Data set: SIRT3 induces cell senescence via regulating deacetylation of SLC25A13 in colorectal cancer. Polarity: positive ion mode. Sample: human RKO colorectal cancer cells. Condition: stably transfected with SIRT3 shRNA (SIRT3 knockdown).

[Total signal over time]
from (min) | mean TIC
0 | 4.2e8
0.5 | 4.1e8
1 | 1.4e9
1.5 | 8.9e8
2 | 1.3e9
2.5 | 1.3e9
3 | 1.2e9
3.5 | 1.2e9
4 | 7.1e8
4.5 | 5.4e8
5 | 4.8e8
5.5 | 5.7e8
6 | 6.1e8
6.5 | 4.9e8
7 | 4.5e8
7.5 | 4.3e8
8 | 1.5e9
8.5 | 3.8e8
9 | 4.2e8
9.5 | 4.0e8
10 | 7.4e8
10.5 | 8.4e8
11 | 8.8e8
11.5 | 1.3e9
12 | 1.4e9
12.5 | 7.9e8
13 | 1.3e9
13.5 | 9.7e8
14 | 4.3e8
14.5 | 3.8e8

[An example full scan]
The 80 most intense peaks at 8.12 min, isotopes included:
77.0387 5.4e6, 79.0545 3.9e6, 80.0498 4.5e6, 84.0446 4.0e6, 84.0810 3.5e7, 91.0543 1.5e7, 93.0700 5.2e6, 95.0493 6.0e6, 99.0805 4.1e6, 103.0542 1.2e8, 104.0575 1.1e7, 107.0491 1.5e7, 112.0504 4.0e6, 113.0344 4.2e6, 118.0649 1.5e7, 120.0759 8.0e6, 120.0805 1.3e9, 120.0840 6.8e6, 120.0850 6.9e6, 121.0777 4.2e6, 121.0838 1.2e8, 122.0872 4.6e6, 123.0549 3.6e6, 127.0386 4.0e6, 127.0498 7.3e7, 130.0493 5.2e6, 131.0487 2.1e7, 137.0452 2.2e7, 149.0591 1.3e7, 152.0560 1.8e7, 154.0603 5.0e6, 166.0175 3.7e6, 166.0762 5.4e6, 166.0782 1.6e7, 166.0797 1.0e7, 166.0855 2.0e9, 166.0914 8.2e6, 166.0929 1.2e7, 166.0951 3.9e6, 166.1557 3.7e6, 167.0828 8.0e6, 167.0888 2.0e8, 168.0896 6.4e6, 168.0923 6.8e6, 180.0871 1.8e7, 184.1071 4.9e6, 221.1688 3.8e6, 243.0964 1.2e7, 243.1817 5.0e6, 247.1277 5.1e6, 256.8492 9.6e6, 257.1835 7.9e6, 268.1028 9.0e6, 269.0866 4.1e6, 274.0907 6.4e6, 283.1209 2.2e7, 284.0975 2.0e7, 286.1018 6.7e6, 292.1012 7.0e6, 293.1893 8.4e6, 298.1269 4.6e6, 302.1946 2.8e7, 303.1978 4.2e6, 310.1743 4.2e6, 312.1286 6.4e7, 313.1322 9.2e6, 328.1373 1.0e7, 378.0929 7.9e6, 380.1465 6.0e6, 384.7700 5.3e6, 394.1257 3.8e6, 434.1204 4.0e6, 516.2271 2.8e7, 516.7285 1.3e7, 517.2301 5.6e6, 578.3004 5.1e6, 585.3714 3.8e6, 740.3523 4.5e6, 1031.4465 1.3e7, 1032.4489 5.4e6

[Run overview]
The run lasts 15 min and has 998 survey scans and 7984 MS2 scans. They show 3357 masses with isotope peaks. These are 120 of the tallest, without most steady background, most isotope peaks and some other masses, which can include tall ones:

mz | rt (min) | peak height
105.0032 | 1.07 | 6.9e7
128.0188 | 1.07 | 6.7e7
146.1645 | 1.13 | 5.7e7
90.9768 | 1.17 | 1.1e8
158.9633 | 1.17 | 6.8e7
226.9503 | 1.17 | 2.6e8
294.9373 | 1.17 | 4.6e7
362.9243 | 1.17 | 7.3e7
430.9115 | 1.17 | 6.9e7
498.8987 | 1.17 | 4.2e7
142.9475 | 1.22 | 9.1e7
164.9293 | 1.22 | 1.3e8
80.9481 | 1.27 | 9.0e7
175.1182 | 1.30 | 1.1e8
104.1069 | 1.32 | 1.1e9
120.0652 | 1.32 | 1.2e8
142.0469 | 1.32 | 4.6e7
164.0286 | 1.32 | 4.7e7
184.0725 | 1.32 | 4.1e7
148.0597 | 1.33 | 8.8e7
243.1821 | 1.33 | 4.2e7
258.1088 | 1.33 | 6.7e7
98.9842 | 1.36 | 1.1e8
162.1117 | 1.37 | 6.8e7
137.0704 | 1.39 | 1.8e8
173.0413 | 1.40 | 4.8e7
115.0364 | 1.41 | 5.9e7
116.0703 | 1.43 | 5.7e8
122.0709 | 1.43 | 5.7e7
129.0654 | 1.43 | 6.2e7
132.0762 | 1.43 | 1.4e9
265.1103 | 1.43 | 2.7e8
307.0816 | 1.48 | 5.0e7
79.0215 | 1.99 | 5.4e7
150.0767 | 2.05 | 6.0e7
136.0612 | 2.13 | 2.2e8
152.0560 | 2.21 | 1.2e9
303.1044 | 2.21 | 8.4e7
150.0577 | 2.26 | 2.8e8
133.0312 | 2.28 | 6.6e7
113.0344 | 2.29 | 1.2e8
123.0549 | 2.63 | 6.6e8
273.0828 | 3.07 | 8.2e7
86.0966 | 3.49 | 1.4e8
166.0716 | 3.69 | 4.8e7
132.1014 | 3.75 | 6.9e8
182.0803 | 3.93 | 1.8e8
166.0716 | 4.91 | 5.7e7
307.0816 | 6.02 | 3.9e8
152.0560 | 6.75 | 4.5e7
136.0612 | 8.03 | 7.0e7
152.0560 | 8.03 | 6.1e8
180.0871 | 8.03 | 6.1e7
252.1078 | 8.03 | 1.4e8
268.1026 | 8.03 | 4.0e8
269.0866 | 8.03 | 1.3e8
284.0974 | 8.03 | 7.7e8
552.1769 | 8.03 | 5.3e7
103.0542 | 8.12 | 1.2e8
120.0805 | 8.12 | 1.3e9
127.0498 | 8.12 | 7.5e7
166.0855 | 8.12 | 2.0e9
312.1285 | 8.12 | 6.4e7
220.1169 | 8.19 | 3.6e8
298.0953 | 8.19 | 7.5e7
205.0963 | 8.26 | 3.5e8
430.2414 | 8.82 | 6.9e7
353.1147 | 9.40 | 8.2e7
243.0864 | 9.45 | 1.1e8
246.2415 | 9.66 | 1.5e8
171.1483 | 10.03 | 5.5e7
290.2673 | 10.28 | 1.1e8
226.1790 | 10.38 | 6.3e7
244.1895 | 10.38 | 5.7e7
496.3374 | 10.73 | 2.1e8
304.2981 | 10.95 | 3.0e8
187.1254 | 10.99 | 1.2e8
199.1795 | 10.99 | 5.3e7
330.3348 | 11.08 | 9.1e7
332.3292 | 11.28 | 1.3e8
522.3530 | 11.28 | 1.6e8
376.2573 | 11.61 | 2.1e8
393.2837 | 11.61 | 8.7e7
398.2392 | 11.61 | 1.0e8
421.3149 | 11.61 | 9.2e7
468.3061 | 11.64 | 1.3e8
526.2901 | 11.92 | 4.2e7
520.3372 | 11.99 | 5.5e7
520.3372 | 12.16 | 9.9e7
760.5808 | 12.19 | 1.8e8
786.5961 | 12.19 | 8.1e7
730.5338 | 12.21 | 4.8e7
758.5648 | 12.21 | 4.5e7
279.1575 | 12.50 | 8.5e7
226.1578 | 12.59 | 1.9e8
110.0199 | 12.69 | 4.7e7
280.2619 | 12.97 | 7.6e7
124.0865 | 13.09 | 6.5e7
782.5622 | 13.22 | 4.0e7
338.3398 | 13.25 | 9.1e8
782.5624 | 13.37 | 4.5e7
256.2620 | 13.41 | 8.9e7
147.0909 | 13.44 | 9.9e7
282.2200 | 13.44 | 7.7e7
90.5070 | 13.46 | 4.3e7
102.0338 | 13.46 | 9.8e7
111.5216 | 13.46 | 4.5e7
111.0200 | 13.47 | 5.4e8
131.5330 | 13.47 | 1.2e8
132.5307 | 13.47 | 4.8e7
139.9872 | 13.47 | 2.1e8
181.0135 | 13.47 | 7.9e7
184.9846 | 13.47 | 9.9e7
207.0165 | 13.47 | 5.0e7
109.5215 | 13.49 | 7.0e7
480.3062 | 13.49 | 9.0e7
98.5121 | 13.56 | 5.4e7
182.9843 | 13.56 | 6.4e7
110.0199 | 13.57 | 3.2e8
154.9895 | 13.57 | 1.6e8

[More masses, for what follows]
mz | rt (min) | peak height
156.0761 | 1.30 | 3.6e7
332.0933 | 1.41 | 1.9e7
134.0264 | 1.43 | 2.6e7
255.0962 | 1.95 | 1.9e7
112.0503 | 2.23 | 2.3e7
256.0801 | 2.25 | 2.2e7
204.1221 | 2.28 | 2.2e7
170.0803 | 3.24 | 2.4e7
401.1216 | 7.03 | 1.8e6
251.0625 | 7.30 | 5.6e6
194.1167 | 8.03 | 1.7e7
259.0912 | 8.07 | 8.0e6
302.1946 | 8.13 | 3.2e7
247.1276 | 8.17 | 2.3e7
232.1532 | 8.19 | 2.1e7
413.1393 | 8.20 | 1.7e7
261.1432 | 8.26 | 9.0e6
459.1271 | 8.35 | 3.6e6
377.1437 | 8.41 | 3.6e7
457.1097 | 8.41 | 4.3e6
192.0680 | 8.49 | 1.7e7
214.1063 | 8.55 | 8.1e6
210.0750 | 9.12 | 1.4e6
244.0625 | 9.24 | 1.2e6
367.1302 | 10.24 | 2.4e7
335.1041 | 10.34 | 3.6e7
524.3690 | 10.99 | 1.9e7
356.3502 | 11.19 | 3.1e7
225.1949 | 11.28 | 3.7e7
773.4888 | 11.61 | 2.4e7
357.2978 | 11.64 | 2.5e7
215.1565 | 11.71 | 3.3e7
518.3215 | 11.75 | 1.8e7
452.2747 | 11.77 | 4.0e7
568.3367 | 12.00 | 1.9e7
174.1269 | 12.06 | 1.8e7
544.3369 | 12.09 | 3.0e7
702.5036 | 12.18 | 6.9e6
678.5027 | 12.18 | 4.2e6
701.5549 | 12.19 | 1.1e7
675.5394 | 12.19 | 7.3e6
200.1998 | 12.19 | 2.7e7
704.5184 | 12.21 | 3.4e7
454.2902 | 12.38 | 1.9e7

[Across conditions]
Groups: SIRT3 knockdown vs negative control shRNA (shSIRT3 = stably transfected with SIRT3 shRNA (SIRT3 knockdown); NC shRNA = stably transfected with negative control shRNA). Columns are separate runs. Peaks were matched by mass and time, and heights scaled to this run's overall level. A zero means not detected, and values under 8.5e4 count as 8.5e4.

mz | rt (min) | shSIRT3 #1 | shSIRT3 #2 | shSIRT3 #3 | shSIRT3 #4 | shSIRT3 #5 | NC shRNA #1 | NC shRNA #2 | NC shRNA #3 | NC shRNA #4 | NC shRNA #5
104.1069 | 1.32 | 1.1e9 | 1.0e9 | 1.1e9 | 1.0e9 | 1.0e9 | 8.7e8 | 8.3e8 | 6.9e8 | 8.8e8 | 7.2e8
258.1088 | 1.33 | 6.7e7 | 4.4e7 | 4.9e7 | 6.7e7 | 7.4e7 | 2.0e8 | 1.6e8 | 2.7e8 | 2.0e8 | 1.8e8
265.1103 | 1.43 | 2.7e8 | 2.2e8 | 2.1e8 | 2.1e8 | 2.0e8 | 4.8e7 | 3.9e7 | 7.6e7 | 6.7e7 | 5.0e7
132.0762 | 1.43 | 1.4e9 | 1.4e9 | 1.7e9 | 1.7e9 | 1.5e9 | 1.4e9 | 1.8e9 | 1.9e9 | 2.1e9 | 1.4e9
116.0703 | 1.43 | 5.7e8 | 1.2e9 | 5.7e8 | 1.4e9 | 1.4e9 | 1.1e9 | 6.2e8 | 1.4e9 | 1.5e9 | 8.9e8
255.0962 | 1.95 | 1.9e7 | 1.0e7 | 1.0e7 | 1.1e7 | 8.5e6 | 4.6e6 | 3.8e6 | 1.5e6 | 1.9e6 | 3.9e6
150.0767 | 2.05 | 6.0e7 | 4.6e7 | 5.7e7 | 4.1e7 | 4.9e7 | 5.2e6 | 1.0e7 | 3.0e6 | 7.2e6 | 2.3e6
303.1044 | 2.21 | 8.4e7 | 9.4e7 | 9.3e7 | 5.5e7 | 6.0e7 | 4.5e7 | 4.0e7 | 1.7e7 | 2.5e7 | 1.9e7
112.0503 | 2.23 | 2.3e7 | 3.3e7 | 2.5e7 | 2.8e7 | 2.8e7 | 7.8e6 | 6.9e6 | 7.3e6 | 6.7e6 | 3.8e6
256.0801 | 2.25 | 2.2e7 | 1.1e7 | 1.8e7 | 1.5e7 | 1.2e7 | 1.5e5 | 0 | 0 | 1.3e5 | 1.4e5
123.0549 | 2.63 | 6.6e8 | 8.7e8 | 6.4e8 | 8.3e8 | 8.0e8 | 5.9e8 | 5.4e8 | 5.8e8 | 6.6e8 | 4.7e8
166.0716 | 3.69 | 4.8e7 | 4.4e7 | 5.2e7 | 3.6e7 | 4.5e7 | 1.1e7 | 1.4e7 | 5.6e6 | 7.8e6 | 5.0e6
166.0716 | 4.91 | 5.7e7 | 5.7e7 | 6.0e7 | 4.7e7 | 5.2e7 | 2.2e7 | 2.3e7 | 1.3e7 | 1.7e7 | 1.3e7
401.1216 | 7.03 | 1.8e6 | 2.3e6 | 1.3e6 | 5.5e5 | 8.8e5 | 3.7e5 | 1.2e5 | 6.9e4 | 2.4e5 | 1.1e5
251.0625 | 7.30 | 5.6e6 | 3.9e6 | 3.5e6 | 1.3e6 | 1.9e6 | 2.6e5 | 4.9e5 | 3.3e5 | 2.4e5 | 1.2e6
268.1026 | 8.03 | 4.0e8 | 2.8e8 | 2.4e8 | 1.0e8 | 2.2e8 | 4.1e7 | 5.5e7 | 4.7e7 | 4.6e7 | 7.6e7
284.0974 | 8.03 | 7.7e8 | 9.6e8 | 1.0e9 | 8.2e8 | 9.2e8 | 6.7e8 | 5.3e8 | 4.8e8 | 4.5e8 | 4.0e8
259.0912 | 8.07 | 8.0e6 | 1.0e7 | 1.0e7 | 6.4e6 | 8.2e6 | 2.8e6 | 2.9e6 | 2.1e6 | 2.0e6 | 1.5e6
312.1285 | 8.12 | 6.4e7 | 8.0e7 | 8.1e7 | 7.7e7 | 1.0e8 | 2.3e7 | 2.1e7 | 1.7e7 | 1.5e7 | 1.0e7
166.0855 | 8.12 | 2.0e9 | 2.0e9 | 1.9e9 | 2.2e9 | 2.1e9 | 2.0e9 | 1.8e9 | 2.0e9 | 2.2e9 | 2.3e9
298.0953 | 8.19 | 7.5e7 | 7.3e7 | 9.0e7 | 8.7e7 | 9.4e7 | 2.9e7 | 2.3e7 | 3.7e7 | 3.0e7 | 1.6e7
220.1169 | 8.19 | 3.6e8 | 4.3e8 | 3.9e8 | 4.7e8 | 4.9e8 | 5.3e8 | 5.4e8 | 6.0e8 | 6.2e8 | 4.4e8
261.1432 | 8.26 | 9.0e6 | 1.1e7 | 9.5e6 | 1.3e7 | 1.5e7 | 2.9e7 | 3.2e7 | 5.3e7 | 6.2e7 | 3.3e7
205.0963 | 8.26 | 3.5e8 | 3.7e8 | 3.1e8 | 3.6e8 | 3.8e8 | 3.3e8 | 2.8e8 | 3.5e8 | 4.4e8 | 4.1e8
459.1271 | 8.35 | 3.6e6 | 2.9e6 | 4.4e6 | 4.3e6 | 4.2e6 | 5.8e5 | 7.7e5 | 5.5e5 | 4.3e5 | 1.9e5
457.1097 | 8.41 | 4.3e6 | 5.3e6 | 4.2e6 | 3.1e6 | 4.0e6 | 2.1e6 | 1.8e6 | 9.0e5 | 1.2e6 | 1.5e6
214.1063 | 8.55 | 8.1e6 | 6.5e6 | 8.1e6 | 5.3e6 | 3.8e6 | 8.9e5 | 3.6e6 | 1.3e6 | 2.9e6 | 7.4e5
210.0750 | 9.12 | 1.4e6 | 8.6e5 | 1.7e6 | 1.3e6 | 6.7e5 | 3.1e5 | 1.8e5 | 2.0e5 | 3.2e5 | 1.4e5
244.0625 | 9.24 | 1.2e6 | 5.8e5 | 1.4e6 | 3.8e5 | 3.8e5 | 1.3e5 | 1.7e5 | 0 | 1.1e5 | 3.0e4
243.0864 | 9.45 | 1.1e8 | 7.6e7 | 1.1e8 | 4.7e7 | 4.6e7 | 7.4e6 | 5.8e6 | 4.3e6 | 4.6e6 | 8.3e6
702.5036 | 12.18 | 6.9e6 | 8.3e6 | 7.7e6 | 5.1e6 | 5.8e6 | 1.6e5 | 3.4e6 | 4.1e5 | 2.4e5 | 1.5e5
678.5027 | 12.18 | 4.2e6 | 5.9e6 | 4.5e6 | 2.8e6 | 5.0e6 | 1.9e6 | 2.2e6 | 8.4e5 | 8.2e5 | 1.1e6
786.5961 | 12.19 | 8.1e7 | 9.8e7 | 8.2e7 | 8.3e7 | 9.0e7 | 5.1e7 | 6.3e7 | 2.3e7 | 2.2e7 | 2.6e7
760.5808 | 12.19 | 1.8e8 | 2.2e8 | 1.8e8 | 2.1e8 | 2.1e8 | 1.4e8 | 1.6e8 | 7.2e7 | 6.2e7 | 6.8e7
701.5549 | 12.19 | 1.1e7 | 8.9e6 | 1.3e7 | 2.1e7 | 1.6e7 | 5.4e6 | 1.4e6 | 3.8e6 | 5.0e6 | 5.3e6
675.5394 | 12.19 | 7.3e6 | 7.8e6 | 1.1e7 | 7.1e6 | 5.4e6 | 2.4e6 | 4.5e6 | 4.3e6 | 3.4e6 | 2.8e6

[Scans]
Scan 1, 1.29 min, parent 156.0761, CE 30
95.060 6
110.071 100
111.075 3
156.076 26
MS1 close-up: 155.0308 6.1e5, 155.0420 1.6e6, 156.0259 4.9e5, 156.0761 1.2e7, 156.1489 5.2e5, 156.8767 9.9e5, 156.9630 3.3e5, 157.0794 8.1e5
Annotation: C6H9N3O2, seen as [M+H]+; assigned to histidine, NC(Cc1c[nH]cn1)C(=O)O. (p = 0.91). Likely class: Carboxylic acids and derivatives.
Peak formulas, by exact mass: 95.060: C5H7N2+ (CH3NO2 lost); 110.071: C5H8N3+ histidine immonium; 156.076: C6H10N3O2+ precursor
Structure candidates for C6H9N3O2 [M+H]+, most likely first: histidine, NC(Cc1c[nH]cn1)C(=O)O, p=0.91; none of these, p=0.09

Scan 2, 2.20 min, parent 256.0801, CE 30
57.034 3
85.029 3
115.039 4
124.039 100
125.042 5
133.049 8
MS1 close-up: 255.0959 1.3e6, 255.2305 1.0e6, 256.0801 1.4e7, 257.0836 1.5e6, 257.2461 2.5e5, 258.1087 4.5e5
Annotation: Likely ribosylnicotinic acid, O=C([O-])c1ccc[n+](C2OC(CO)C(O)C2O)c1 (C11H14NO6, [M]+). (p = 0.83). Likely class: Organooxygen compounds.
Peak formulas, by exact mass: 124.039: C6H6NO2+; 133.049: C5H9O4+
Structure candidates for C11H13NO6 [M]+, most likely first: ribosylnicotinic acid, O=C([O-])c1ccc[n+](C2OC(CO)C(O)C2O)c1, p=0.83; none of these, p=0.17

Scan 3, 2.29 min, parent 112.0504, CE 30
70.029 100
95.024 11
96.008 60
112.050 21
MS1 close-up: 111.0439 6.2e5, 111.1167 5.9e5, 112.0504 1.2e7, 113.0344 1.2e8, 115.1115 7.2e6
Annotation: Likely Isocytosine, Nc1nc(=O)cc[nH]1 (C4H5N3O, [M+H]+). (p = 0.72). Likely class: Diazines.
Peak formulas, by exact mass: 70.029: C3H4NO+ (CH2N2 lost); 95.024: C4H3N2O+ (NH3 lost); 112.050: C4H6N3O+ precursor
Structure candidates for C4H5N3O [M+H]+, most likely first: Isocytosine, Nc1nc(=O)cc[nH]1, p=0.72; 4-amino-5H-pyrimidin-2-one, NC1=NC(=O)N=CC1, p=0.08; none of these, p=0.20

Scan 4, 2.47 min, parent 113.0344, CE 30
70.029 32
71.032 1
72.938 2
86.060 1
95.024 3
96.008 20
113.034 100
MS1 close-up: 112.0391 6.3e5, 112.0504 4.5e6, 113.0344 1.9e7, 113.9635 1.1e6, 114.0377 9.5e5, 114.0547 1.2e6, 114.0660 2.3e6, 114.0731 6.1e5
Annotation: [M+H]+, C4H4N2O2, [nH]1ccc(=O)[nH]c1=O, Uracil [level 2] Stereochemistry is not determined. (Organoheterocyclic compounds / Diazines).
Peak formulas, by exact mass: 70.029: C3H4NO+ (HNCO lost); 95.024: C4H3N2O+ (H2O lost); 96.008: C4H2NO2+ (NH3 lost); 113.034: C4H5N2O2+ precursor

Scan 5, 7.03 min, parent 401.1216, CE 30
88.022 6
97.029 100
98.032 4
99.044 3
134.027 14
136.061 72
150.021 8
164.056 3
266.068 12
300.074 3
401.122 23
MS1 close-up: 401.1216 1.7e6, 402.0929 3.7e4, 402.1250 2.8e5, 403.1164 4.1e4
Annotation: [M+H]+ of C14H20N6O6S; best candidate, uncertain: Nc1ncnc2c1ncn2C1OC(CS(=O)CCC(N)C(=O)O)C(O)C1O. (p = 0.64). Likely class: 5'-deoxyribonucleosides.
Peak formulas, by exact mass: 88.022: C3H6NS+; 97.029: C5H5O2+; 134.027: C4H8NO2S+; 136.061: C5H6N5+; 150.021: C4H8NO3S+; 401.122: C14H21N6O6S+ precursor
Structure candidates for C14H20N6O6S [M+H]+, most likely first: Nc1ncnc2c1ncn2C1OC(CS(=O)CCC(N)C(=O)O)C(O)C1O, p=0.64; none of these, p=0.36

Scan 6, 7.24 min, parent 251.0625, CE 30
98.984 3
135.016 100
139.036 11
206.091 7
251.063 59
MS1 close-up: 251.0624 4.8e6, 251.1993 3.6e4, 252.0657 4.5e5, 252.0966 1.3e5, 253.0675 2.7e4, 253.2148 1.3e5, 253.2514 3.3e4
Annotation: Likely deoxyuridine, O=c1ccn(C2CC(O)C(CO)O2)c(=O)[nH]1 or a close isomer (C9H12N2O5, [M+Na]+). (p = 0.74).
Peak formulas, by exact mass: 135.016: C4H4N2NaO2+; 139.036: C5H8NaO3+; 251.063: C9H12N2NaO5+ precursor
Structure candidates for C9H12N2O5 [M+Na]+, most likely first: deoxyuridine, O=c1ccn(C2CC(O)C(CO)O2)c(=O)[nH]1, p=0.32; none of these, p=0.68

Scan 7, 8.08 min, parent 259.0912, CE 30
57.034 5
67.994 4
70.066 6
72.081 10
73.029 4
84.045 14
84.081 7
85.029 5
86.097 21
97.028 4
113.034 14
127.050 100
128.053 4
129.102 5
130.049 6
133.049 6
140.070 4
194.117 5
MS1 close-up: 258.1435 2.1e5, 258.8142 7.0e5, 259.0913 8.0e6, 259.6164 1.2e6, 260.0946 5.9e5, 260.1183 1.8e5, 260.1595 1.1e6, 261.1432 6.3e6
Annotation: Tentatively 5-Methyluridine, Cc1cn(C2OC(CO)C(O)C2O)c(=O)[nH]c1=O or a related isomer (C10H14N2O6, [M+H]+). (p = 0.69). Likely class: Pyrimidine nucleosides.
Peak formulas, by exact mass: 57.034: C3H5O+; 70.066: C4H8N+; 72.081: C4H10N+; 73.029: C3H5O2+; 84.045: C4H6NO+; 84.081: C5H10N+; 85.029: C4H5O2+; 86.097: C5H12N+; 113.034: C4H5N2O2+; 127.050: C5H7N2O2+; 129.102: C6H13N2O+; 130.049: C5H8NO3+; 133.049: C5H9O4+
Structure candidates for C10H14N2O6 [M+H]+, most likely first: 5-Methyluridine, Cc1cn(C2OC(CO)C(O)C2O)c(=O)[nH]c1=O, p=0.45; none of these, p=0.55

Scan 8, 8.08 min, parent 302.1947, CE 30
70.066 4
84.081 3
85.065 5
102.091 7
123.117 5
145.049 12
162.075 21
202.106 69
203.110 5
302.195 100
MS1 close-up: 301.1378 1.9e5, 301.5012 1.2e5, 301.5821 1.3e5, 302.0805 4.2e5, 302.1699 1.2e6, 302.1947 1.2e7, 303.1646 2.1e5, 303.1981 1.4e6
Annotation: Likely CC1(C)CC(O)CC(C)(C)N1CCOC(=O)CCC(=O)O (C15H27NO5, [M+H]+). (p = 0.72).
Peak formulas, by exact mass: 70.066: C4H8N+; 85.065: C5H9O+; 102.091: C5H12NO+; 123.117: C9H15+; 145.049: C6H9O4+; 162.075: C6H12NO4+; 202.106: C9H16NO4+; 302.195: C15H28NO5+ precursor
Structure candidates for C15H27NO5 [M+H]+, most likely first: CC1(C)CC(O)CC(C)(C)N1CCOC(=O)CCC(=O)O, p=0.72; none of these, p=0.28

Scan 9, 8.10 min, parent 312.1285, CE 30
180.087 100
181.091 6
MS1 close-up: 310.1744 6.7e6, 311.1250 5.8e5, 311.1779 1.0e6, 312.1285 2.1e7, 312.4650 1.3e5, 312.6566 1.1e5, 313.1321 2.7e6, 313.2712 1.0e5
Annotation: Tentatively N2,N2-Dimethylguanosine, CN(C)c1nc2c(ncn2C2OC(CO)C(O)C2O)c(=O)[nH]1 or a related isomer (C12H17N5O5, [M+H]+). (p = 0.52). Likely class: Purine nucleosides.
Peak formulas, by exact mass: 180.087: C7H10N5O+
Structure candidates for C12H17N5O5 [M+H]+, most likely first: N2,N2-Dimethylguanosine, CN(C)c1nc2c(ncn2C2OC(CO)C(O)C2O)c(=O)[nH]1, p=0.28; CCNc1nc2c(=O)[nH]cnc2n1C1OC(CO)C(O)C1O, p=0.04; none of these, p=0.68

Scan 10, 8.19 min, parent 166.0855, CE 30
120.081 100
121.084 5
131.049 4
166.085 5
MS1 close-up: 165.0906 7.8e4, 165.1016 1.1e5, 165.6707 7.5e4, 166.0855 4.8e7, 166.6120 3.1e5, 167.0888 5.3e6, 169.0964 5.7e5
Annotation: Phenylalanine, C9H11NO2, [M+H]+, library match (level 2). SMILES NC(Cc1ccccc1)C(=O)O Stereochemistry is not determined. Belongs to Carboxylic acids and derivatives.
Peak formulas, by exact mass: 120.081: C8H10N+ (CH2O2 lost); 131.049: C9H7O+ (H2O + NH3 lost); 166.085: C9H12NO2+ precursor

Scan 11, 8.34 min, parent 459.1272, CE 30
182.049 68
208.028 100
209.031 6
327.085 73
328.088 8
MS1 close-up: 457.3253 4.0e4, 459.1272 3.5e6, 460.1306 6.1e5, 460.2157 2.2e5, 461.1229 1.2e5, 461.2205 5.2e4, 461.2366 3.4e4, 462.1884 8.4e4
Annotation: Likely CSc1nc(NC(=O)NC(C(=O)O)C(C)O)c2ncn(C3OC(CO)C(O)C3O)c2n1 (C16H22N6O8S, [M+H]+). (p = 0.74). Likely class: Purine nucleosides.
Structure candidates for C16H22N6O8S [M+H]+, most likely first: CSc1nc(NC(=O)NC(C(=O)O)C(C)O)c2ncn(C3OC(CO)C(O)C3O)c2n1, p=0.74; none of these, p=0.26

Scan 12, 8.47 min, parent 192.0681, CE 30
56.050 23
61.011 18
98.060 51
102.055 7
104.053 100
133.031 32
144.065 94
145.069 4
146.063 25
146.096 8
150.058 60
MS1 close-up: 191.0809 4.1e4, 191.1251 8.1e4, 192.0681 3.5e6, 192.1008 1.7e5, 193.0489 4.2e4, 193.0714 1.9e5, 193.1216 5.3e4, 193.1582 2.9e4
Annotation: [M+H]+, C7H13NO3S, CSCCC(N=C(C)O)C(=O)O, N-acetyl-dl-methionine [level 2] The isomer CCCC(=O)NC(CS)C(=O)O fits about as well. (Organic acids and derivatives > Carboxylic acids and derivatives).
Peak formulas, by exact mass: 56.050: C3H6N+; 61.011: C2H5S+; 98.060: C5H8NO+ (C2H6O2S lost); 102.055: C4H8NO2+ (C3H6OS lost); 104.053: C4H10NS+ (C3H4O3 lost); 133.031: C5H9O2S+ (C2H5NO lost); 144.065: C6H10NO3+ (CH4S lost); 146.063: C6H12NOS+ (CH2O2 lost); 150.058: C5H12NO2S+ (C2H2O lost)

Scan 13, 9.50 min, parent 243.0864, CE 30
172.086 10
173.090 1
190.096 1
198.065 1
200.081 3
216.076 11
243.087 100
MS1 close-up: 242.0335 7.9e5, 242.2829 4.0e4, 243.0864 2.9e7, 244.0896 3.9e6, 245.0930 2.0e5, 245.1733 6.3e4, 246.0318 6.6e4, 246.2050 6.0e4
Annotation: Putatively lumichrome (C12H10N4O2, [M+H]+): Cc1cc2nc3[nH]c(=O)[nH]c(=O)c3nc2cc1C Stereochemistry is not determined. Class: Organoheterocyclic compounds > Pteridines and derivatives.
Peak formulas, by exact mass: 172.086: C10H10N3+ (C2HNO2 lost); 198.065: C11H8N3O+ (CH3NO lost); 200.081: C11H10N3O+ (HNCO lost); 216.076: C11H10N3O2+ (HCN lost); 243.087: C12H11N4O2+ precursor

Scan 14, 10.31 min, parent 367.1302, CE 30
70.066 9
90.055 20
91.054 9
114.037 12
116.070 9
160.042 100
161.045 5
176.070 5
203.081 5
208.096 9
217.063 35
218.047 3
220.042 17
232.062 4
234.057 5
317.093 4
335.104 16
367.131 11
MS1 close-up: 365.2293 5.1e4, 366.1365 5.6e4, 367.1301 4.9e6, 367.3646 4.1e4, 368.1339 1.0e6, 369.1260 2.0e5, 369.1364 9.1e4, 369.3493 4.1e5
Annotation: Likely COC(=O)C(NC(=O)Cc1ccccc1)C1NC(C(=O)O)C(C)(C)S1 (C17H22N2O5S, [M+H]+). (p = 0.72). Likely class: Carboxylic acids and derivatives.
Peak formulas, by exact mass: 70.066: C4H8N+; 90.055: C3H8NO2+; 91.054: C7H7+ benzyl/tropylium; 114.037: C5H8NS+; 116.070: C5H10NO2+; 160.042: C6H10NO2S+; 176.070: C10H10NO2+; 203.081: C11H11N2O2+; 208.096: C11H14NO3+; 217.063: C8H13N2O3S+; 220.042: C11H10NO2S+; 234.057: C12H12NO2S+; 335.104: C16H19N2O4S+ (CH4O lost); 367.131: C17H23N2O5S+ precursor
Structure candidates for C17H22N2O5S [M+H]+, most likely first: COC(=O)C(NC(=O)Cc1ccccc1)C1NC(C(=O)O)C(C)(C)S1, p=0.72; none of these, p=0.28

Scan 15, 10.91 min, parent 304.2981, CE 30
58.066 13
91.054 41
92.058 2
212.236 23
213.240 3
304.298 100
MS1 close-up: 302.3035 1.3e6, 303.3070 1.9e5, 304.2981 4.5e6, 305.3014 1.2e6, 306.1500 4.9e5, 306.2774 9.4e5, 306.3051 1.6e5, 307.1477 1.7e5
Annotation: Benzododecinium, CCCCCCCCCCCC[N+](C)(C)Cc1ccccc1 or a close isomer (C21H38N, [M]+). (p = 0.97). Likely class: Benzene and substituted derivatives.
Peak formulas, by exact mass: 58.066: C3H8N+; 91.054: C7H7+; 212.236: C14H30N+ (C7H8 lost); 304.298: C21H38N+ precursor

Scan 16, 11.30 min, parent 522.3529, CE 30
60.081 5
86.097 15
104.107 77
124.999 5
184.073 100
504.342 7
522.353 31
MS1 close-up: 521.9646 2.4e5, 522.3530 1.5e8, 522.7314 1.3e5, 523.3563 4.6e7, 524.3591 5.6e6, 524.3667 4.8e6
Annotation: Level 3: LPC 18:1 | C26H52NO7P | [M+H]+.
Peak formulas, by exact mass: 60.081: C3H10N+; 86.097: C5H12N+; 104.107: C5H14NO+; 124.999: C2H6O4P+; 184.073: C5H15NO4P+; 504.342: C26H51NO6P+ (H2O lost); 522.353: C26H53NO7P+ precursor

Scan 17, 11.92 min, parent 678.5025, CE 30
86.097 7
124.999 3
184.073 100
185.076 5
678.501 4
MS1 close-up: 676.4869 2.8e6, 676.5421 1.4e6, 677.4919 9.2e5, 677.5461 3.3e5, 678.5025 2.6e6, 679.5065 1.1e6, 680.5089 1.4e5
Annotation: PC 28:0, C36H72NO8P, [M+H]+; phosphatidylcholine by its class-specific fragments. Sum composition; the individual chains are not resolved.
Peak formulas, by exact mass: 86.097: C5H12N+; 184.073: C5H15NO4P+; 678.501: C36H73NO8P+ precursor

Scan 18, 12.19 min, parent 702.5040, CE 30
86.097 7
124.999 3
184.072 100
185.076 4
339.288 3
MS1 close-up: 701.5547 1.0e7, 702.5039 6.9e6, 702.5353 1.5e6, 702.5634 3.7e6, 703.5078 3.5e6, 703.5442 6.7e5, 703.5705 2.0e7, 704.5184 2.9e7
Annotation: phosphatidylcholine; PC 30:2; C38H72NO8P; [M+H]+.
Peak formulas, by exact mass: 86.097: C5H12N+; 184.072: C5H15NO4P+

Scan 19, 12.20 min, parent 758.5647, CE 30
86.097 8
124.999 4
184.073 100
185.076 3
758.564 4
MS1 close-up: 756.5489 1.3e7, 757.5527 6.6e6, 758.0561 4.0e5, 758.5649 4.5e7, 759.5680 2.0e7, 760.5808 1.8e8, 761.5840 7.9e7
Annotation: Lipid: PC 34:2 (C42H80NO8P, [M+H]+). Sum composition; the individual chains are not resolved.
Peak formulas, by exact mass: 86.097: C5H12N+; 184.073: C5H15NO4P+; 758.564: C42H81NO8P+ precursor

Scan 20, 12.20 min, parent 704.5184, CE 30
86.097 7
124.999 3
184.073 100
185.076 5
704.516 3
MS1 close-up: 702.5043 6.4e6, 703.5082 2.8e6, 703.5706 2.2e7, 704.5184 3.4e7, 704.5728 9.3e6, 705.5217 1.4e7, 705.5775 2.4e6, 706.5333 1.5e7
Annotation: Lipid: PC 30:1 (C38H74NO8P, [M+H]+). Sum composition; the individual chains are not resolved.
Peak formulas, by exact mass: 86.097: C5H12N+; 184.073: C5H15NO4P+; 704.516: C38H75NO8P+ precursor

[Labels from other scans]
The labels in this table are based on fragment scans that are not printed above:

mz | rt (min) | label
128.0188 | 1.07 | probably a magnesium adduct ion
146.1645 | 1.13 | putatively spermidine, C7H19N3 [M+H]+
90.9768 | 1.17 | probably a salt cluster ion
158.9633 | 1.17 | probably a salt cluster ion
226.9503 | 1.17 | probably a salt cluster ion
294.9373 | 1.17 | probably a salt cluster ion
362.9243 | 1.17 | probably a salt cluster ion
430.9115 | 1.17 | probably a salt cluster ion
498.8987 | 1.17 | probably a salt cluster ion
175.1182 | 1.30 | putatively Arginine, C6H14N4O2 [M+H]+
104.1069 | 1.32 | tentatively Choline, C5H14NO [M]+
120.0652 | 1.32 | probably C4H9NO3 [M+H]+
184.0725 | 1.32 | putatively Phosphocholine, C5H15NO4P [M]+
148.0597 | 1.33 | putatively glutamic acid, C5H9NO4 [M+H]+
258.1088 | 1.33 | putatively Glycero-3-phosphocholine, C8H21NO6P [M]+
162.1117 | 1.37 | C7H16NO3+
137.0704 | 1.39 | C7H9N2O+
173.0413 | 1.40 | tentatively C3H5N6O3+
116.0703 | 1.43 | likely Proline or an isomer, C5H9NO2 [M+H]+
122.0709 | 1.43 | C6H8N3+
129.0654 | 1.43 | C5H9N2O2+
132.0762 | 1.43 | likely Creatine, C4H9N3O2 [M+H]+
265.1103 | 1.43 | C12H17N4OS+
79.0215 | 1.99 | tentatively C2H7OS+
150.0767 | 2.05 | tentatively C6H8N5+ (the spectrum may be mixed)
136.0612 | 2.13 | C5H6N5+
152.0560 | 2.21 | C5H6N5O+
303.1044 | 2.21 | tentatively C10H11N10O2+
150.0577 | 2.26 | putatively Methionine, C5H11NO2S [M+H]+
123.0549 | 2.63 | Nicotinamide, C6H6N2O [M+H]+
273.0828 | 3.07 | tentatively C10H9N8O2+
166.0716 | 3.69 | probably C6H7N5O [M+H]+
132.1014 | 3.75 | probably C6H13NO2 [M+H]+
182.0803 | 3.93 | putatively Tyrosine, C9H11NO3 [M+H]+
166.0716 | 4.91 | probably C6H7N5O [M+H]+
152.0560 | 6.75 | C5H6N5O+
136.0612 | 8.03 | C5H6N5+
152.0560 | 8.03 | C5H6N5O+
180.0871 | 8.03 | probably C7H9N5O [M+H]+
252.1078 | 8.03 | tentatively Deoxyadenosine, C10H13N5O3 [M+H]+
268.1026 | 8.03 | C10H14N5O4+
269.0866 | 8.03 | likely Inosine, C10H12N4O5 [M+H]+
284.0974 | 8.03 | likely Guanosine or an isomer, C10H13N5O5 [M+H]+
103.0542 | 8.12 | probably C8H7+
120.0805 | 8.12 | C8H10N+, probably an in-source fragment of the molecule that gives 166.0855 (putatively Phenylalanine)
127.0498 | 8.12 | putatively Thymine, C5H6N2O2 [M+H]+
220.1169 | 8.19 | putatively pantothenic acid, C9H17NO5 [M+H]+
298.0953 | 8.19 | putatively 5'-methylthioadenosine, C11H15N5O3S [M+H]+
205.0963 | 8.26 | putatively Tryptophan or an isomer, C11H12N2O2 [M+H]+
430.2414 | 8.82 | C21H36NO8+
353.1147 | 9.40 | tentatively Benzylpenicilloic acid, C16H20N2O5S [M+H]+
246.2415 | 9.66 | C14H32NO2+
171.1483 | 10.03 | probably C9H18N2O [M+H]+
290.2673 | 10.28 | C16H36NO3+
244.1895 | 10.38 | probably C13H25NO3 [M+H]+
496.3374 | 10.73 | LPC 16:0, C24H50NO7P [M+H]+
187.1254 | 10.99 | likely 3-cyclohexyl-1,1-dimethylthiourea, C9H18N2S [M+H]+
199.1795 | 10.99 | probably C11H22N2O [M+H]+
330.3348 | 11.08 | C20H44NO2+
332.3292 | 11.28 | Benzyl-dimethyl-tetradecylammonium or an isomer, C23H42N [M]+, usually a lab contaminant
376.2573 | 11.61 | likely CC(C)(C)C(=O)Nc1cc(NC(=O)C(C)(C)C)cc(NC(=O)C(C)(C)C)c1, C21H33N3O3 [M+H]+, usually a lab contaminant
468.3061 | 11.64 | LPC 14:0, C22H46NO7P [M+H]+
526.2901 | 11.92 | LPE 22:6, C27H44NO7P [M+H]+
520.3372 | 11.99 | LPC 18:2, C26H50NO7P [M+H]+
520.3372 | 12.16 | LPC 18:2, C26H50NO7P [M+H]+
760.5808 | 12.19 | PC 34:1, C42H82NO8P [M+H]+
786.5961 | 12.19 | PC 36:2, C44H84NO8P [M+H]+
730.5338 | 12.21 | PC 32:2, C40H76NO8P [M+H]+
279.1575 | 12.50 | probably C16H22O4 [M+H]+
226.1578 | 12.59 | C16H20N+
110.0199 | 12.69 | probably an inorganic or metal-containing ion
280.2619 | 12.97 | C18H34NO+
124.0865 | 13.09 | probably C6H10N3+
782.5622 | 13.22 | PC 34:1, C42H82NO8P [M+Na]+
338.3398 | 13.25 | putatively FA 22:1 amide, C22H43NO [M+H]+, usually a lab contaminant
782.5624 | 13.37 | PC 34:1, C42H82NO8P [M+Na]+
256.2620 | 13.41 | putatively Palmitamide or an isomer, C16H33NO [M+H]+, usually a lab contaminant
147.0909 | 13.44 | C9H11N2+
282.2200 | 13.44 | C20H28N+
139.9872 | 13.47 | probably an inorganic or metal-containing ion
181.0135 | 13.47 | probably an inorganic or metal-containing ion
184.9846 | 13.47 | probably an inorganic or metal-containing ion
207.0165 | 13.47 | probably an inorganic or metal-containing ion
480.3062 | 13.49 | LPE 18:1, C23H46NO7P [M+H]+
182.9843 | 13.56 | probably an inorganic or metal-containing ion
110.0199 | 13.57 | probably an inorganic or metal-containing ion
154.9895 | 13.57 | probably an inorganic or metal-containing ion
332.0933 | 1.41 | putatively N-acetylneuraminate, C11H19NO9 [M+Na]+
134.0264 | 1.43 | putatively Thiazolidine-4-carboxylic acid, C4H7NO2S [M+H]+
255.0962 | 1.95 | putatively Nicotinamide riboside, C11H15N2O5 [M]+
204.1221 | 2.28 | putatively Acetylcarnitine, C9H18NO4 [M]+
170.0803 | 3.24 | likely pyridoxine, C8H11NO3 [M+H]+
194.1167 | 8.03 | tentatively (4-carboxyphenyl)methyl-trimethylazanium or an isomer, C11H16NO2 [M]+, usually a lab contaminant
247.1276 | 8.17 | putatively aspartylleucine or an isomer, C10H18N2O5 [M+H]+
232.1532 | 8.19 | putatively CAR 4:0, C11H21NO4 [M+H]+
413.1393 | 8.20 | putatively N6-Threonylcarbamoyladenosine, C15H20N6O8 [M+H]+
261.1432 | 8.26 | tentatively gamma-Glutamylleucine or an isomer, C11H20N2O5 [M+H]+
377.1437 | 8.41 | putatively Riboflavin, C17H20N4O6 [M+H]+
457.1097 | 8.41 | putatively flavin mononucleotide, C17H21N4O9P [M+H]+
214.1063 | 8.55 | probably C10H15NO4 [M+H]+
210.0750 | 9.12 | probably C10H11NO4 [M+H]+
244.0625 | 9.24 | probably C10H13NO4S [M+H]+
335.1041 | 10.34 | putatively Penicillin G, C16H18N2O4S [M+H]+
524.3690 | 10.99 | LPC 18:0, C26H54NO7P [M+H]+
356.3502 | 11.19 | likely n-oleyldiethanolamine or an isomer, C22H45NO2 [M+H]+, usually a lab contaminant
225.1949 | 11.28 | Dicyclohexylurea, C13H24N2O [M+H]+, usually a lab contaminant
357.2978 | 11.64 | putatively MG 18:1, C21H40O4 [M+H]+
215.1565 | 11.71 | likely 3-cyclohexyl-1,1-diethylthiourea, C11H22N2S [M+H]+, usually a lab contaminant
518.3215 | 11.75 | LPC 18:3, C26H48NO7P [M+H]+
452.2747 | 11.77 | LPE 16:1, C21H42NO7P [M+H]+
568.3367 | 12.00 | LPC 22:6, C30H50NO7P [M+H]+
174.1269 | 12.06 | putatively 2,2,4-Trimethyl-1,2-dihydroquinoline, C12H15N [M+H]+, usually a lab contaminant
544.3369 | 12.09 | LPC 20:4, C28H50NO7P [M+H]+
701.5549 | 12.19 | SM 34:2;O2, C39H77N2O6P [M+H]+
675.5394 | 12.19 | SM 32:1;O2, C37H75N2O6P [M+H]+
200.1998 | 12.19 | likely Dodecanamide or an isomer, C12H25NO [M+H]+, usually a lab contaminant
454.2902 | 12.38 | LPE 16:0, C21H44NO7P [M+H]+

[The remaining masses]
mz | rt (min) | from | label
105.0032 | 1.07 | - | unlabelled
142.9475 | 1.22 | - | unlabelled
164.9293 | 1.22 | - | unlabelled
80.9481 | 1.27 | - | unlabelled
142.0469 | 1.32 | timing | probably [M+Na]+ of the molecule that gives 120.0652 (C4H9NO3)
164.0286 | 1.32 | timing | probably [M+2Na-H]+ of the molecule that gives 120.0652 (C4H9NO3)
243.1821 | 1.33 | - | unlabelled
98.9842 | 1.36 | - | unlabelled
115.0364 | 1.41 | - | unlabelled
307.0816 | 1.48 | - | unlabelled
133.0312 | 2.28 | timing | probably [M+H-NH3]+ of the molecule that gives 150.0577 (putatively Methionine)
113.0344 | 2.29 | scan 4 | putatively Uracil, C4H4N2O2 [M+H]+
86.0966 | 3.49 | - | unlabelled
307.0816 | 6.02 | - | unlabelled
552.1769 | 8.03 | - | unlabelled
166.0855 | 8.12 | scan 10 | putatively Phenylalanine, C9H11NO2 [M+H]+
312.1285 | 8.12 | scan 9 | tentatively N2,N2-Dimethylguanosine or an isomer, C12H17N5O5 [M+H]+
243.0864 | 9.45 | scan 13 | putatively lumichrome, C12H10N4O2 [M+H]+
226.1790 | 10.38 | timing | probably [M+H-H2O]+ of the molecule that gives 244.1895 (C13H25NO3)
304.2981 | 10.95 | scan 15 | Benzododecinium or an isomer, C21H38N [M]+, usually a lab contaminant
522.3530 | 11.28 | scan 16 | LPC 18:1, C26H52NO7P [M+H]+
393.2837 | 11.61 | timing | probably [M+NH4]+ of the molecule that gives 376.2573 (C21H33N3O3), usually a lab contaminant
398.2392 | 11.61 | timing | probably [M+Na]+ of the molecule that gives 376.2573 (C21H33N3O3), usually a lab contaminant
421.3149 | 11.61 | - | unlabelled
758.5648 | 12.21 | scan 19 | PC 34:2, C42H80NO8P [M+H]+
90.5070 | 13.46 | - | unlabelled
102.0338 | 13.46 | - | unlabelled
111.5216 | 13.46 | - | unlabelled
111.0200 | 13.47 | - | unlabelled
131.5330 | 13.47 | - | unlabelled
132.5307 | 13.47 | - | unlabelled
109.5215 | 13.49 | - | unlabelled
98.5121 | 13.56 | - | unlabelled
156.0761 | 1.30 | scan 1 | histidine, C6H9N3O2 [M+H]+
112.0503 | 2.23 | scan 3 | likely Isocytosine, C4H5N3O [M+H]+
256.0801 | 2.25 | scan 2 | likely ribosylnicotinic acid, C11H14NO6 [M]+
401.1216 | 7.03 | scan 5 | tentatively Nc1ncnc2c1ncn2C1OC(CS(=O)CCC(N)C(=O)O)C(O)C1O, C14H20N6O6S [M+H]+
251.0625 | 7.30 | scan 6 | likely deoxyuridine or an isomer, C9H12N2O5 [M+Na]+
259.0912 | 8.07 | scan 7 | tentatively 5-Methyluridine or an isomer, C10H14N2O6 [M+H]+
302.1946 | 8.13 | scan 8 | likely CC1(C)CC(O)CC(C)(C)N1CCOC(=O)CCC(=O)O, C15H27NO5 [M+H]+, usually a lab contaminant
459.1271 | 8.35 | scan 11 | likely CSc1nc(NC(=O)NC(C(=O)O)C(C)O)c2ncn(C3OC(CO)C(O)C3O)c2n1, C16H22N6O8S [M+H]+
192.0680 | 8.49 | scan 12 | putatively N-acetyl-dl-methionine or an isomer, C7H13NO3S [M+H]+
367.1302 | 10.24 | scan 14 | likely COC(=O)C(NC(=O)Cc1ccccc1)C1NC(C(=O)O)C(C)(C)S1, C17H22N2O5S [M+H]+
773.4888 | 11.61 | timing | probably [2M+Na]+ of the molecule that gives 376.2573 (C21H33N3O3), usually a lab contaminant
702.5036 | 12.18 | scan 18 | PC 30:2, C38H72NO8P [M+H]+
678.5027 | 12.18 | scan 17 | PC 28:0, C36H72NO8P [M+H]+
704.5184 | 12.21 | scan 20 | PC 30:1, C38H74NO8P [M+H]+

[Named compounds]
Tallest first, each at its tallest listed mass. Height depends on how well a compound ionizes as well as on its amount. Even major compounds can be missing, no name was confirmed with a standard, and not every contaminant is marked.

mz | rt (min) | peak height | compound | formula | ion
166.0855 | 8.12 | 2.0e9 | putatively Phenylalanine | C9H11NO2 | [M+H]+
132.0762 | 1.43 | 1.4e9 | likely Creatine | C4H9N3O2 | [M+H]+
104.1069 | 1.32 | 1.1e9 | tentatively Choline | C5H14NO | [M]+
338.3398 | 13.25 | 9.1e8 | putatively FA 22:1 amide, usually a lab contaminant | C22H43NO | [M+H]+
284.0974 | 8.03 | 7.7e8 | likely Guanosine or an isomer | C10H13N5O5 | [M+H]+
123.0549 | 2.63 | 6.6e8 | Nicotinamide | C6H6N2O | [M+H]+
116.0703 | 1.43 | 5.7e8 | likely Proline or an isomer | C5H9NO2 | [M+H]+
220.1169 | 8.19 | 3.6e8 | putatively pantothenic acid | C9H17NO5 | [M+H]+
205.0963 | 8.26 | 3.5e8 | putatively Tryptophan or an isomer | C11H12N2O2 | [M+H]+
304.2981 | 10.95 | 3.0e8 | Benzododecinium or an isomer, usually a lab contaminant | C21H38N | [M]+
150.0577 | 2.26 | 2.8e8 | putatively Methionine | C5H11NO2S | [M+H]+
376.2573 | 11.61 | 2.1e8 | likely CC(C)(C)C(=O)Nc1cc(NC(=O)C(C)(C)C)cc(NC(=O)C(C)(C)C)c1, usually a lab contaminant | C21H33N3O3 | [M+H]+
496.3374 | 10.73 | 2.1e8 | LPC 16:0 | C24H50NO7P | [M+H]+
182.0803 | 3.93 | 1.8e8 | putatively Tyrosine | C9H11NO3 | [M+H]+
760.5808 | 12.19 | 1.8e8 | PC 34:1 | C42H82NO8P | [M+H]+
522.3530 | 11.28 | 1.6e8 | LPC 18:1 | C26H52NO7P | [M+H]+
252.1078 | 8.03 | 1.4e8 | tentatively Deoxyadenosine | C10H13N5O3 | [M+H]+
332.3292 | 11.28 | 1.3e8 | Benzyl-dimethyl-tetradecylammonium or an isomer, usually a lab contaminant | C23H42N | [M]+
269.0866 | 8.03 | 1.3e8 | likely Inosine | C10H12N4O5 | [M+H]+
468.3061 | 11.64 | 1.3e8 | LPC 14:0 | C22H46NO7P | [M+H]+
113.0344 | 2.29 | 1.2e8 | putatively Uracil | C4H4N2O2 | [M+H]+
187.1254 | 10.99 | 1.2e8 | likely 3-cyclohexyl-1,1-dimethylthiourea | C9H18N2S | [M+H]+
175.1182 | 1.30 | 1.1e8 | putatively Arginine | C6H14N4O2 | [M+H]+
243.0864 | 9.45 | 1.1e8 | putatively lumichrome | C12H10N4O2 | [M+H]+
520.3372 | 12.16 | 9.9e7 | LPC 18:2 | C26H50NO7P | [M+H]+
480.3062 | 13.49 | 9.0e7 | LPE 18:1 | C23H46NO7P | [M+H]+
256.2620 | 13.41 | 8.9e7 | putatively Palmitamide or an isomer, usually a lab contaminant | C16H33NO | [M+H]+
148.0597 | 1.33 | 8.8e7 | putatively glutamic acid | C5H9NO4 | [M+H]+
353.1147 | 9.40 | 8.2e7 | tentatively Benzylpenicilloic acid | C16H20N2O5S | [M+H]+
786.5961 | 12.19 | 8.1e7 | PC 36:2 | C44H84NO8P | [M+H]+
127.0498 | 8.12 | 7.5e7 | putatively Thymine | C5H6N2O2 | [M+H]+
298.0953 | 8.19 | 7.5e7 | putatively 5'-methylthioadenosine | C11H15N5O3S | [M+H]+
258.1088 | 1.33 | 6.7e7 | putatively Glycero-3-phosphocholine | C8H21NO6P | [M]+
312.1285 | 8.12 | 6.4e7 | tentatively N2,N2-Dimethylguanosine or an isomer | C12H17N5O5 | [M+H]+
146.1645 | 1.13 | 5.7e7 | putatively spermidine | C7H19N3 | [M+H]+
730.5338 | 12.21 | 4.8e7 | PC 32:2 | C40H76NO8P | [M+H]+
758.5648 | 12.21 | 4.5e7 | PC 34:2 | C42H80NO8P | [M+H]+
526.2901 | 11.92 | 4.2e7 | LPE 22:6 | C27H44NO7P | [M+H]+
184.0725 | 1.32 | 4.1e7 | putatively Phosphocholine | C5H15NO4P | [M]+
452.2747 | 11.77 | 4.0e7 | LPE 16:1 | C21H42NO7P | [M+H]+
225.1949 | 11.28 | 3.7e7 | Dicyclohexylurea, usually a lab contaminant | C13H24N2O | [M+H]+
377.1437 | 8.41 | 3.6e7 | putatively Riboflavin | C17H20N4O6 | [M+H]+
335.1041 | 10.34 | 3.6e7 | putatively Penicillin G | C16H18N2O4S | [M+H]+
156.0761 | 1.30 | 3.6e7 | histidine | C6H9N3O2 | [M+H]+
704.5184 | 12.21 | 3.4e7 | PC 30:1 | C38H74NO8P | [M+H]+
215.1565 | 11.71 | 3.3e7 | likely 3-cyclohexyl-1,1-diethylthiourea, usually a lab contaminant | C11H22N2S | [M+H]+
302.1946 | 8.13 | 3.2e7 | likely CC1(C)CC(O)CC(C)(C)N1CCOC(=O)CCC(=O)O, usually a lab contaminant | C15H27NO5 | [M+H]+
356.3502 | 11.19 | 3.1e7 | likely n-oleyldiethanolamine or an isomer, usually a lab contaminant | C22H45NO2 | [M+H]+
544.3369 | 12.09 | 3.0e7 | LPC 20:4 | C28H50NO7P | [M+H]+
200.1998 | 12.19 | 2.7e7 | likely Dodecanamide or an isomer, usually a lab contaminant | C12H25NO | [M+H]+
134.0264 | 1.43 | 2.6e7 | putatively Thiazolidine-4-carboxylic acid | C4H7NO2S | [M+H]+
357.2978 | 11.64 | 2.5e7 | putatively MG 18:1 | C21H40O4 | [M+H]+
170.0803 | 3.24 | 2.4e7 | likely pyridoxine | C8H11NO3 | [M+H]+
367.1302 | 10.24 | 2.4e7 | likely COC(=O)C(NC(=O)Cc1ccccc1)C1NC(C(=O)O)C(C)(C)S1 | C17H22N2O5S | [M+H]+
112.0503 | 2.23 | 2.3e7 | likely Isocytosine | C4H5N3O | [M+H]+
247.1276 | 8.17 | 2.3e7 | putatively aspartylleucine or an isomer | C10H18N2O5 | [M+H]+
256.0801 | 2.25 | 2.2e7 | likely ribosylnicotinic acid | C11H14NO6 | [M]+
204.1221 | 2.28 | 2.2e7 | putatively Acetylcarnitine | C9H18NO4 | [M]+
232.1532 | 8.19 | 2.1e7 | putatively CAR 4:0 | C11H21NO4 | [M+H]+
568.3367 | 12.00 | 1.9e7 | LPC 22:6 | C30H50NO7P | [M+H]+
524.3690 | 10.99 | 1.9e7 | LPC 18:0 | C26H54NO7P | [M+H]+
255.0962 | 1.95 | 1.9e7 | putatively Nicotinamide riboside | C11H15N2O5 | [M]+
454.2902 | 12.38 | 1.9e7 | LPE 16:0 | C21H44NO7P | [M+H]+
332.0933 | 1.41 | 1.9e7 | putatively N-acetylneuraminate | C11H19NO9 | [M+Na]+
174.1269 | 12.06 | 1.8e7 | putatively 2,2,4-Trimethyl-1,2-dihydroquinoline, usually a lab contaminant | C12H15N | [M+H]+
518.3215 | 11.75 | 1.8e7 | LPC 18:3 | C26H48NO7P | [M+H]+
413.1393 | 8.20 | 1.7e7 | putatively N6-Threonylcarbamoyladenosine | C15H20N6O8 | [M+H]+
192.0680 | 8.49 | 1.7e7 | putatively N-acetyl-dl-methionine or an isomer | C7H13NO3S | [M+H]+
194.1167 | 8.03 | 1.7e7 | tentatively (4-carboxyphenyl)methyl-trimethylazanium or an isomer, usually a lab contaminant | C11H16NO2 | [M]+

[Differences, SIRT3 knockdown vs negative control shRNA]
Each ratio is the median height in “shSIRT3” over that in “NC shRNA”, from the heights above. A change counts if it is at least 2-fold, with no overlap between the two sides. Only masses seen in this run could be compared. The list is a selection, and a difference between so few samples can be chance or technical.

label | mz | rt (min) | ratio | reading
likely ribosylnicotinic acid, C11H14NO6 [M]+ | 256.0801 | 2.25 | 120 | higher in shSIRT3
PC 30:2, C38H72NO8P [M+H]+ | 702.5036 | 12.18 | 29 | higher in shSIRT3
putatively lumichrome, C12H10N4O2 [M+H]+ | 243.0864 | 9.45 | 13 | higher in shSIRT3
tentatively Nc1ncnc2c1ncn2C1OC(CS(=O)CCC(N)C(=O)O)C(O)C1O, C14H20N6O6S [M+H]+ | 401.1216 | 7.03 | 11 | higher in shSIRT3
likely deoxyuridine or an isomer, C9H12N2O5 [M+Na]+ | 251.0625 | 7.30 | 11 | higher in shSIRT3
tentatively C6H8N5+ (the spectrum may be mixed) | 150.0767 | 2.05 | 9.4 | higher in shSIRT3
likely CSc1nc(NC(=O)NC(C(=O)O)C(C)O)c2ncn(C3OC(CO)C(O)C3O)c2n1, C16H22N6O8S [M+H]+ | 459.1271 | 8.35 | 7.6 | higher in shSIRT3
probably C10H11NO4 [M+H]+ | 210.0750 | 9.12 | 6.5 | higher in shSIRT3
probably C6H7N5O [M+H]+ | 166.0716 | 3.69 | 5.8 | higher in shSIRT3
probably C10H13NO4S [M+H]+ | 244.0625 | 9.24 | 5.3 | higher in shSIRT3
C10H14N5O4+ | 268.1026 | 8.03 | 5.1 | higher in shSIRT3
probably C10H15NO4 [M+H]+ | 214.1063 | 8.55 | 5 | higher in shSIRT3
tentatively N2,N2-Dimethylguanosine or an isomer, C12H17N5O5 [M+H]+ | 312.1285 | 8.12 | 4.7 | higher in shSIRT3
C12H17N4OS+ | 265.1103 | 1.43 | 4.2 | higher in shSIRT3
PC 28:0, C36H72NO8P [M+H]+ | 678.5027 | 12.18 | 4.1 | higher in shSIRT3
likely Isocytosine, C4H5N3O [M+H]+ | 112.0503 | 2.23 | 4.1 | higher in shSIRT3
tentatively 5-Methyluridine or an isomer, C10H14N2O6 [M+H]+ | 259.0912 | 8.07 | 3.9 | higher in shSIRT3
tentatively C10H11N10O2+ | 303.1044 | 2.21 | 3.4 | higher in shSIRT3
probably C6H7N5O [M+H]+ | 166.0716 | 4.91 | 3.4 | higher in shSIRT3
PC 36:2, C44H84NO8P [M+H]+ | 786.5961 | 12.19 | 3.2 | higher in shSIRT3
putatively 5'-methylthioadenosine, C11H15N5O3S [M+H]+ | 298.0953 | 8.19 | 3 | higher in shSIRT3
PC 34:1, C42H82NO8P [M+H]+ | 760.5808 | 12.19 | 2.9 | higher in shSIRT3
putatively flavin mononucleotide, C17H21N4O9P [M+H]+ | 457.1097 | 8.41 | 2.8 | higher in shSIRT3
putatively Nicotinamide riboside, C11H15N2O5 [M]+ | 255.0962 | 1.95 | 2.6 | higher in shSIRT3
SM 34:2;O2, C39H77N2O6P [M+H]+ | 701.5549 | 12.19 | 2.6 | higher in shSIRT3
SM 32:1;O2, C37H75N2O6P [M+H]+ | 675.5394 | 12.19 | 2.1 | higher in shSIRT3
likely Guanosine or an isomer, C10H13N5O5 [M+H]+ | 284.0974 | 8.03 | 1.9 | no clear change
Nicotinamide, C6H6N2O [M+H]+ | 123.0549 | 2.63 | 1.4 | no clear change
tentatively Choline, C5H14NO [M]+ | 104.1069 | 1.32 | 1.2 | no clear change
likely Proline or an isomer, C5H9NO2 [M+H]+ | 116.0703 | 1.43 | 1.1 | no clear change
putatively Tryptophan or an isomer, C11H12N2O2 [M+H]+ | 205.0963 | 8.26 | 1 | no clear change
putatively Phenylalanine, C9H11NO2 [M+H]+ | 166.0855 | 8.12 | 1 | no clear change
likely Creatine, C4H9N3O2 [M+H]+ | 132.0762 | 1.43 | 0.83 | no clear change
putatively pantothenic acid, C9H17NO5 [M+H]+ | 220.1169 | 8.19 | 0.8 | no clear change
putatively Glycero-3-phosphocholine, C8H21NO6P [M]+ | 258.1088 | 1.33 | 0.34 | lower in shSIRT3
tentatively gamma-Glutamylleucine or an isomer, C11H20N2O5 [M+H]+ | 261.1432 | 8.26 | 0.33 | lower in shSIRT3